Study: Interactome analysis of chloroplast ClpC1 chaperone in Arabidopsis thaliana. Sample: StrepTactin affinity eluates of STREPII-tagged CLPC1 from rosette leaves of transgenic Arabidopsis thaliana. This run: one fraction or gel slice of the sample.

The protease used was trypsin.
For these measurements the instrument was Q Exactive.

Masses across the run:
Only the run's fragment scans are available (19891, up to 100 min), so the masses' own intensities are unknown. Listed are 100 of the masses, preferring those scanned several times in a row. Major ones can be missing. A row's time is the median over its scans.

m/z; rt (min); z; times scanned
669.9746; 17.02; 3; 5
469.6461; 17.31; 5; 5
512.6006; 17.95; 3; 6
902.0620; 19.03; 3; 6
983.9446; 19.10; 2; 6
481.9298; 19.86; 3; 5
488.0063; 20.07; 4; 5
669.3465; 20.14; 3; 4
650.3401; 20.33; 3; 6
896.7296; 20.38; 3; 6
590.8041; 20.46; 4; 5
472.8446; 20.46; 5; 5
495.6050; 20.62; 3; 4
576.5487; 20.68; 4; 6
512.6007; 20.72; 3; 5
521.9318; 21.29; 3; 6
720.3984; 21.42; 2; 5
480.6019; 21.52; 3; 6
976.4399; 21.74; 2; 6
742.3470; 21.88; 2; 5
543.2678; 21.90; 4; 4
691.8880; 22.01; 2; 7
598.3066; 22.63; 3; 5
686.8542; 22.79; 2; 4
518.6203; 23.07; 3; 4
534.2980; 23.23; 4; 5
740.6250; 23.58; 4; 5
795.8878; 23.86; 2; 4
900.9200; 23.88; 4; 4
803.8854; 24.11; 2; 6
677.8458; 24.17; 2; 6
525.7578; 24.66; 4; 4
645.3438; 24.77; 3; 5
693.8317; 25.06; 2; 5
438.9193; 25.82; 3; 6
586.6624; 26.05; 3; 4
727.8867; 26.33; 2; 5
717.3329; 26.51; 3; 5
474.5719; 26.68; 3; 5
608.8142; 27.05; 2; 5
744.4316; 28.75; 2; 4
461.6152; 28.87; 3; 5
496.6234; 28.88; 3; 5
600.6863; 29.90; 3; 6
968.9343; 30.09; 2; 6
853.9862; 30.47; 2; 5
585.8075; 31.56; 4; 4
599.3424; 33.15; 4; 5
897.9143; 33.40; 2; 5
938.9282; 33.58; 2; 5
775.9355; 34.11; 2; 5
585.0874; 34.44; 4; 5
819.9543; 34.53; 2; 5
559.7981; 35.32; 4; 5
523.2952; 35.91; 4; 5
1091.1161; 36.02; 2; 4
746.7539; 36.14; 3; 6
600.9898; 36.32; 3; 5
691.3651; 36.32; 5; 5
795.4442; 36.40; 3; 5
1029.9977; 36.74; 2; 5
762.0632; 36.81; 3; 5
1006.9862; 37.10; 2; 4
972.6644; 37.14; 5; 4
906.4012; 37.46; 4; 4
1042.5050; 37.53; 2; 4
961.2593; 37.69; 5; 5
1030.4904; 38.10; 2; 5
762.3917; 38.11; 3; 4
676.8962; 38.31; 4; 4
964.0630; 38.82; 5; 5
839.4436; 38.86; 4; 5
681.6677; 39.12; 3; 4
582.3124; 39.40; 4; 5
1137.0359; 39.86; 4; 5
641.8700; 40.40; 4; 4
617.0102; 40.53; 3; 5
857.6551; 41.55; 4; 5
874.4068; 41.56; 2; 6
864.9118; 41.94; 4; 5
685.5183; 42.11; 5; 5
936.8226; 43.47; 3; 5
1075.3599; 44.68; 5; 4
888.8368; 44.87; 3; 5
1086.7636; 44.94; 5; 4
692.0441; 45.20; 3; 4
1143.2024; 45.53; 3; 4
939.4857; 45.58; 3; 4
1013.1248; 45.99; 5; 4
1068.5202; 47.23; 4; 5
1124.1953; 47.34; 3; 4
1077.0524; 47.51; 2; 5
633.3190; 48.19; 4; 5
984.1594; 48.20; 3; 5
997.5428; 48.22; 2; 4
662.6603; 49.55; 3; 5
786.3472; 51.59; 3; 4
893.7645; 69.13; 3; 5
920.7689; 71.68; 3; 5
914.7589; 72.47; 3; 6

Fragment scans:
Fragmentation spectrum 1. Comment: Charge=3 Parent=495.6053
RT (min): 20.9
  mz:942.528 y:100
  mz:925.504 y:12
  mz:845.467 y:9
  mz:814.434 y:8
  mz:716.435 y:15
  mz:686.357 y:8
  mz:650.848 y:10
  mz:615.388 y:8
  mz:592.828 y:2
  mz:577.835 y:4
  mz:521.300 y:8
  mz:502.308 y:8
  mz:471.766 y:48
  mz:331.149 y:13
Putative peptide: INSEVVNISLPDGK
Confidence in the match: 60%
From: Wall-associated receptor kinase-like 6 (WAKL6, Q8GXQ3), if the peptide is right
What each peak is: 471.766 is y9(2+), 521.300 is y10(2+), 686.357 is y13(2+), 925.504 is y9-17, 942.528 is y9

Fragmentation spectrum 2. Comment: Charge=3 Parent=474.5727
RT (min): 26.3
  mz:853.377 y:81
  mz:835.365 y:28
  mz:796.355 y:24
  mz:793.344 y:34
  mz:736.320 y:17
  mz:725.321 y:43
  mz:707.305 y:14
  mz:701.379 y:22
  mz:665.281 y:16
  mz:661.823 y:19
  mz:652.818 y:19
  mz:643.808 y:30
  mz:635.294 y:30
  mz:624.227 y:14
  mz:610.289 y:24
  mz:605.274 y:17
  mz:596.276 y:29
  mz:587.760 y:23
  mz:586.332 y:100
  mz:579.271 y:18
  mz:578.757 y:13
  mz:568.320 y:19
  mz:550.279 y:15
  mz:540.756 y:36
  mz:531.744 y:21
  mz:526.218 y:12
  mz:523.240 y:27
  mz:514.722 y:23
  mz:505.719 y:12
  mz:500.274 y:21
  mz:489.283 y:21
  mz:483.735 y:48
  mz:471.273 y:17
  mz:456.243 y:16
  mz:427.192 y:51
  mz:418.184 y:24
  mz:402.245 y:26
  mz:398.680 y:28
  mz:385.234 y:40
Putative peptide: VLENLGADPSNIR and an aluminium ion in place of three protons (+23.958 Da), position not fixed by the fragments
Confidence in the match: 90%
From: Chaperone protein ClpC1, chloroplastic (CLPC1, Q9FI56) (or a close relative)
What each peak is: 398.680 is y7(2+), 402.245 is y3, 418.184 is y8-18(2+), 427.192 is y8(2+), 456.243 is b4, 471.273 is y4-18, 483.735 is y9(2+), 489.283 is y4, 531.744 is y10-18(2+), 540.756 is y10(2+), 568.320 is y5-18, 586.332 is y5, 596.276 is y11-18(2+), 605.274 is y11(2+), 652.818 is y12-18(2+), 661.823 is y12(2+), 707.305 is y6-18, 725.321 is y6, 796.355 is y7, 835.365 is y8-18, 853.377 is y8

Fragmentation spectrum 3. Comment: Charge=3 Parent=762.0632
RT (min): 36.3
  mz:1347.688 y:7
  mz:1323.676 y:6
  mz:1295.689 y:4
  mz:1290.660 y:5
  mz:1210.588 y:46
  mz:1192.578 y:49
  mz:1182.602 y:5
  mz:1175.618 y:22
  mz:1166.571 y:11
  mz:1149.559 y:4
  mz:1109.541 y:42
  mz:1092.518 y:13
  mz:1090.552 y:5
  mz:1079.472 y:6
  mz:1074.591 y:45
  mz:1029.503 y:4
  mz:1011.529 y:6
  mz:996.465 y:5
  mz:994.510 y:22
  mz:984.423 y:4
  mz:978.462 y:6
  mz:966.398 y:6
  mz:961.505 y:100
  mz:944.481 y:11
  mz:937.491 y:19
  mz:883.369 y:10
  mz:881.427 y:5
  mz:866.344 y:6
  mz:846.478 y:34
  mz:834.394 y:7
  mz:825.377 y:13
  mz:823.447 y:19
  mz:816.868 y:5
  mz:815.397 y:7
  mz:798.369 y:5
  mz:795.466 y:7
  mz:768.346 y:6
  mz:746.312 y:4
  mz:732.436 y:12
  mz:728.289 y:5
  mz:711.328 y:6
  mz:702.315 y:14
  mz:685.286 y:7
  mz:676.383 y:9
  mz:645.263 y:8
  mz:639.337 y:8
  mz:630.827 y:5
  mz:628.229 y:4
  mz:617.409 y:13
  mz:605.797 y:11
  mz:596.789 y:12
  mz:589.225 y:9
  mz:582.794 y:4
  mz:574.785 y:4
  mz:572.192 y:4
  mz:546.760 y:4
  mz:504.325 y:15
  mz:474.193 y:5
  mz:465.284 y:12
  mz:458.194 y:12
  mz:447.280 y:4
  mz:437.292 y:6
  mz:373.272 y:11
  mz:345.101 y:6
Putative peptide: IITHPNFNGN(+0.98)TLDNDIMLIK
Confidence in the match: 99%
From: Trypsin (P00761, Sus scrofa), a common contaminant
What each peak is: 437.292 is a4, 465.284 is b4, 504.325 is y4, 546.760 is b10-17(2+), 596.789 is b11-18(2+), 605.797 is b11(2+), 617.409 is y5, 645.263 is PNFNGN(+0.98) internal, 676.383 is b6, 732.436 is y6, 823.447 is b7, 825.377 is b15-18(2+), 834.394 is b15(2+), 846.478 is y7, 937.491 is b8, 944.481 is y8-17, 961.505 is y8, 994.510 is b9, 1029.503 is y18(2+), 1074.591 is y9, 1092.518 is b10-17, 1109.541 is b10, 1182.602 is a11, 1192.578 is b11-18, 1210.588 is b11, 1290.660 is y11, 1323.676 is b12, 1347.688 is y12

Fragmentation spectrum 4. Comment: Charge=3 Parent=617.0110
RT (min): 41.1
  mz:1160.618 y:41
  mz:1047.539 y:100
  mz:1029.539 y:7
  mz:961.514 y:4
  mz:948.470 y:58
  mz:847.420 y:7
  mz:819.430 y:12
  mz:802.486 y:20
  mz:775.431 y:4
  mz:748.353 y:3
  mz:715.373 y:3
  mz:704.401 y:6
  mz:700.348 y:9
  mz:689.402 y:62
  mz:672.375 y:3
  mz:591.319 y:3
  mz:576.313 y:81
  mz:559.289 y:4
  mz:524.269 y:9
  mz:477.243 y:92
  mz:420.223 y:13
Putative peptide: LSFKDIDEVILVGGSTR
Confidence in the match: 99%
From: Heat shock 70 kDa protein 6, chloroplastic (HSP70-6, Q9STW6) (or a close relative)
What each peak is: 420.223 is y4, 477.243 is y5, 524.269 is b9(2+), 559.289 is y6-17, 576.313 is y6, 591.319 is b5, 672.375 is y7-17, 689.402 is y7, 704.401 is b6, 802.486 is y8, 819.430 is b7, 948.470 is b8, 1029.539 is b9-18, 1047.539 is b9, 1160.618 is b10

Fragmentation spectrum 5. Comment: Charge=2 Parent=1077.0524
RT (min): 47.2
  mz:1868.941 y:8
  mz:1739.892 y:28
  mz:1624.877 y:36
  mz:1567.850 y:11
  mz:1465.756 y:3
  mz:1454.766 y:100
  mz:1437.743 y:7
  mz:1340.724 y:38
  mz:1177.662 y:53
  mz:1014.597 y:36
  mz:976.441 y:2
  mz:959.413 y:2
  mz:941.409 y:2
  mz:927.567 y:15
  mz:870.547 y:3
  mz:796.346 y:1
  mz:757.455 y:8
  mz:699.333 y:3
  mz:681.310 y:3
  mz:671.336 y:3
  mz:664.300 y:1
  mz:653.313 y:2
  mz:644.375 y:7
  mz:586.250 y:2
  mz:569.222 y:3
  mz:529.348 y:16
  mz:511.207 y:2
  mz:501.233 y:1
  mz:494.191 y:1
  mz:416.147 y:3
Putative peptide: GINEDGINYYSGLIDGLIAR
Confidence in the match: 99%
From: Myrosinase 2 (TGG2, Q9C5C2)
What each peak is: 529.348 is y5, 569.222 is b6-17, 586.250 is b6, 644.375 is y6, 671.336 is a7, 699.333 is b7, 757.455 is y7, 796.346 is b8-17, 870.547 is y8, 927.567 is y9, 959.413 is b9-17, 976.441 is b9, 1014.597 is y10, 1177.662 is y11, 1340.724 is y12, 1437.743 is y13-17, 1454.766 is y13, 1567.850 is y14, 1624.877 is y15, 1739.892 is y16, 1868.941 is y17

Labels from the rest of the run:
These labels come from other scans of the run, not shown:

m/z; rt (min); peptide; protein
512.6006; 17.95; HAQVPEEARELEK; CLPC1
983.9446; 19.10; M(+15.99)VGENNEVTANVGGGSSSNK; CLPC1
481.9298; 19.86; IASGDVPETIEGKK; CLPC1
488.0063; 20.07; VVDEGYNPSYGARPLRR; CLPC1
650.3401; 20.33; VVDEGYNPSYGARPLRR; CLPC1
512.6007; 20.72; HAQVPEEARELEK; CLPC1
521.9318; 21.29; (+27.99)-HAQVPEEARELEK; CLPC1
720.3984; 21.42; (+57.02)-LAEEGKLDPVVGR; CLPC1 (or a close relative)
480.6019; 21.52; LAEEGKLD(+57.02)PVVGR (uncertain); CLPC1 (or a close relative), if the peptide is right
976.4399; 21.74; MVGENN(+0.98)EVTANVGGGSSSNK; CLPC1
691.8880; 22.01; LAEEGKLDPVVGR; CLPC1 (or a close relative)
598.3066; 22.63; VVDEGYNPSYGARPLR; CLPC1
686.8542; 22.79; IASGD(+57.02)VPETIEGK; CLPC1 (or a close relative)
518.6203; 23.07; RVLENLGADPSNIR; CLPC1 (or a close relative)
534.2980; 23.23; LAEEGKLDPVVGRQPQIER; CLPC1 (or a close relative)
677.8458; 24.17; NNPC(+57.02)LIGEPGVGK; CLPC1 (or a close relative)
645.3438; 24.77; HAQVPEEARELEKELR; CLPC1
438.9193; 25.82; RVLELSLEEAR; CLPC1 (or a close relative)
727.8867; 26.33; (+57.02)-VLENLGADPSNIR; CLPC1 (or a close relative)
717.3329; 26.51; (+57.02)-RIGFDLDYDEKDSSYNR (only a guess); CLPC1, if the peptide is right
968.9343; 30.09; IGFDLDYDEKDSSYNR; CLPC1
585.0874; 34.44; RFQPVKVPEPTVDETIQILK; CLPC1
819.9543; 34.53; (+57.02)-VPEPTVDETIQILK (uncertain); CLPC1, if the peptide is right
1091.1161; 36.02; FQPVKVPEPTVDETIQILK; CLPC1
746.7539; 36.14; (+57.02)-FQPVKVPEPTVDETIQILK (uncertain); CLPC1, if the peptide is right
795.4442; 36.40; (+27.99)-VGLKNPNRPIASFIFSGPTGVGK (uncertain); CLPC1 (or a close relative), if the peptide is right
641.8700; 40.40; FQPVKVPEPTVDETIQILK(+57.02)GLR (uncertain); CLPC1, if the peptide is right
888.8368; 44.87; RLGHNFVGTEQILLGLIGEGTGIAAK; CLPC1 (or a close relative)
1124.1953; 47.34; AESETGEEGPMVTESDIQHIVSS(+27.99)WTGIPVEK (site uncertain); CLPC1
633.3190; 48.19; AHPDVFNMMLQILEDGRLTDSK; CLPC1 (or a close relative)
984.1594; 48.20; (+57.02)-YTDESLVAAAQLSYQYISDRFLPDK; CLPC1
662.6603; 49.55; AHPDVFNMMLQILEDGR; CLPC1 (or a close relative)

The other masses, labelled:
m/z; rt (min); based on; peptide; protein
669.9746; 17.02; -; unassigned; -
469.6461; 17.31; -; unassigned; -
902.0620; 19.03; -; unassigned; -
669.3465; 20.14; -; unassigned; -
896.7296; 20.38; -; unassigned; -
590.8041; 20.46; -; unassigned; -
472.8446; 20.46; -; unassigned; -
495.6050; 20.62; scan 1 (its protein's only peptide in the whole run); INSEVVNISLPDGK (uncertain); WAKL6, if the peptide is right (rests on one peptide)
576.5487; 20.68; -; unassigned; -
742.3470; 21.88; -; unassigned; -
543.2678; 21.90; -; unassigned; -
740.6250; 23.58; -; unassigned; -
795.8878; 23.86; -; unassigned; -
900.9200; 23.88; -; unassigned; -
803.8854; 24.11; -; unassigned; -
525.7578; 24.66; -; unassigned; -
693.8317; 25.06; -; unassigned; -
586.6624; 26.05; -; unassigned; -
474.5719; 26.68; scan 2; VLENLGADPSNIR with an aluminium ion in place of three protons (+23.958 Da); the site is not settled; CLPC1 (or a close relative)
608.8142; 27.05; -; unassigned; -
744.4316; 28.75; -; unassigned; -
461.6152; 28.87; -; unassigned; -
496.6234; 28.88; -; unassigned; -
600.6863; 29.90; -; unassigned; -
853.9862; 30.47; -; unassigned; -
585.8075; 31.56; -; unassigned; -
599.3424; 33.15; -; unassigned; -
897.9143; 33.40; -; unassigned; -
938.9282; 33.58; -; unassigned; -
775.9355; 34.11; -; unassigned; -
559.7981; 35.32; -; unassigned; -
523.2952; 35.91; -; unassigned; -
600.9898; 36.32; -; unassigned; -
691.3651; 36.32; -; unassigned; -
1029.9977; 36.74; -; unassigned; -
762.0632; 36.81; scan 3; IITHPNFNGN(+0.98)TLDNDIMLIK; Trypsin (P00761) of Sus scrofa, a contaminant
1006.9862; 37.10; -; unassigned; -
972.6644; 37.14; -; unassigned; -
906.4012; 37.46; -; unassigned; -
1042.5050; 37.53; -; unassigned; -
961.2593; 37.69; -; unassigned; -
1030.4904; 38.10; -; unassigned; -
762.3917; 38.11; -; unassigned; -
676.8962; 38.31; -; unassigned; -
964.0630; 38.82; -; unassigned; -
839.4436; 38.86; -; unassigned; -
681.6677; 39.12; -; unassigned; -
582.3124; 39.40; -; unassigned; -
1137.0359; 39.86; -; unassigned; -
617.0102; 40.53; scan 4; LSFKDIDEVILVGGSTR; HSP70-6 (or a close relative)
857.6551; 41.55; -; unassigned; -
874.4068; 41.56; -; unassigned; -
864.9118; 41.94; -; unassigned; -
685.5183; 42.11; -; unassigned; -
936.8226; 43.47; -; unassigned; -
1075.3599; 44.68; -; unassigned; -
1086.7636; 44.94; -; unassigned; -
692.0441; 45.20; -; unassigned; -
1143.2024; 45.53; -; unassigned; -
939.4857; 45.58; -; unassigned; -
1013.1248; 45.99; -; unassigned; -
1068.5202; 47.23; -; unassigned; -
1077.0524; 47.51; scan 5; GINEDGINYYSGLIDGLIAR; TGG2
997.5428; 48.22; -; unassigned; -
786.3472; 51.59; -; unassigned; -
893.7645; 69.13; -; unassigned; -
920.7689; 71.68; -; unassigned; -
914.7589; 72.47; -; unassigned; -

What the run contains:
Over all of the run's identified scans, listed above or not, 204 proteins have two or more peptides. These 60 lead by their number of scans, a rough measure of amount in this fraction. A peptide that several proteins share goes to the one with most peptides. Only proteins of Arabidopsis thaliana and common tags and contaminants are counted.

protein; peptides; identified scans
Chaperone protein ClpC1, chloroplastic (CLPC1, Q9FI56); 155; 3015
Heat shock 70 kDa protein 6, chloroplastic (HSP70-6, Q9STW6); 42; 148
Trypsin (P00761, Sus scrofa), a common contaminant; 18; 103
Heat shock 70 kDa protein 1 (HSP70-1, P22953); 23; 63
Subtilisin-like protease SBT1.7 (SBT1.7, O65351); 19; 49
Myrosinase 2 (TGG2, Q9C5C2); 20; 40
Chaperonin 60 subunit alpha 1, chloroplastic (CPN60A1, P21238); 16; 38
DEAD-box ATP-dependent RNA helicase 37 (RH37, Q84W89); 17; 37
V-type proton ATPase catalytic subunit A (VHA-A, O23654); 22; 36
Heat shock protein 90-5, chloroplastic (HSP90-5, Q9SIF2); 25; 33
Heat shock protein 90-2 (HSP90-2, P55737) (or a close relative); 18; 32
Heat shock 70 kDa protein 10, mitochondrial (HSP70-10, Q9LDZ0); 18; 32
Chaperonin 60 subunit beta 2, chloroplastic (CPN60B2, Q9LJE4) (or a close relative); 17; 31
Transketolase-1, chloroplastic (TKL-1, Q8RWV0); 19; 30
Subtilisin-like protease SBT1.4 (SBT1.4, Q9LVJ1); 11; 29
Chaperone protein ClpC2, chloroplastic (CLPC2, Q9SXJ7); 18; 28
ATP synthase subunit alpha, chloroplastic (atpA, P56757); 11; 26
Heat shock 70 kDa protein BIP1 (BIP1, Q9LKR3) (or a close relative); 13; 25
Protein EXECUTER 2, chloroplastic (EX2, Q94AT5); 14; 24
Heat shock 70 kDa protein 7, chloroplastic (HSP70-7, Q9LTX9); 12; 24
Elongation factor 2 (LOS1, Q9ASR1); 14; 23
Subtilisin-like protease SBT1.8 (SBT1.8, Q9ZUF6); 16; 22
Chaperonin CPN60, mitochondrial (CPN60, P29197); 14; 22
Ribulose bisphosphate carboxylase/oxygenase activase, chloroplastic (RCA, P10896); 9; 22
Myrosinase 1 (TGG1, P37702); 11; 20
Putative elongation factor TypA-like SVR3, chloroplastic (SVR3, F4K410); 12; 19
Heat shock 70 kDa protein 9, mitochondrial (HSP70-9, Q8GUM2); 11; 19
DEAD-box ATP-dependent RNA helicase 3, chloroplastic (RH3, Q8L7S8); 14; 17
5-methyltetrahydropteroyltriglutamate--homocysteine methyltransferase 1 (MS1, O50008); 10; 16
Heat shock 70 kDa protein 3 (HSP70-3, O65719); 9; 16
2-isopropylmalate synthase 1, chloroplastic (IPMS1, Q9LPR4); 9; 16
Subtilisin-like protease SBT1.6 (SBT1.6, O49607); 8; 16
Keratin, type II cytoskeletal 1 (KRT1, P04264, Homo sapiens), a common contaminant; 12; 15
Chaperonin CPN60-like 1, mitochondrial (At2g33210, Q8L7B5); 11; 15
Acetolactate synthase, chloroplastic (ALS, P17597); 10; 15
At4g22010 (SKS4, O65449); 10; 15
Chaperone protein ClpD, chloroplastic (CLPD, P42762); 13; 14
Threonine--tRNA ligase, chloroplastic/mitochondrial 2 (EMB2761, F4IFC5); 11; 14
Ribulose bisphosphate carboxylase large chain (rbcL, O03042); 10; 13
DPP6 N-terminal domain-like protein (C24_LOCUS2217, A0A5S9VGT3); 11; 11
phosphoglucomutase (alpha-D-glucose-1,6-bisphosphate-dependent) (AT9943_LOCUS2029, A0A7G2DSK9); 10; 11
Protein HIGH CHLOROPHYLL FLUORESCENCE PHENOTYPE 173, chloroplastic (HCF173, Q8W4D6); 9; 11
Protein EXECUTER 1, chloroplastic (EX1, Q93YW0); 7; 11
Lipoxygenase 2, chloroplastic (LOX2, P38418); 9; 10
Selenoprotein O (AXX17_At5g12450, A0A178U9F5); 9; 9
Pyrophosphate--fructose 6-phosphate 1-phosphotransferase subunit alpha 1 (PFP-ALPHA1, Q9SYP2); 8; 9
Maltase (AT9943_LOCUS18913, A0A7G2FDZ4); 7; 9
26S proteasome non-ATPase regulatory subunit 2 homolog A (RPN1A, Q9SIV2); 6; 9
Beta-amylase 3, chloroplastic (BAM3, O23553); 6; 9
Magnesium-chelatase subunit ChlD, chloroplastic (CHLD, Q9SJE1); 6; 9
Subtilisin-like protease SBT1.5 (SBT1.5, Q9LUM3); 6; 9
Tubulin beta-7 chain (TUBB7, P29515) (or a close relative); 5; 9
4-hydroxy-3-methylbut-2-en-1-yl diphosphate synthase (ferredoxin), chloroplastic (ISPG, F4K0E8); 7; 8
ABC transporter E family member 2 (ABCE2, Q8LPJ4); 6; 8
Twinkle homolog protein, chloroplastic/mitochondrial (At1g30680, B5X582); 6; 8
Heat shock 70 kDa protein 4 (HSP70-4, Q9LHA8); 5; 8
Probable carotenoid cleavage dioxygenase 4, chloroplastic (CCD4, O49675); 7; 7
Glucose-6-phosphate 1-dehydrogenase 1, chloroplastic (G6PD1, Q43727); 7; 7
Tubulin alpha-2 chain (TUBA2, B9DGT7) (or a close relative); 6; 7
Serine/threonine-protein phosphatase 2A 65 kDa regulatory subunit A beta isoform (PP2AA2, Q38950); 6; 7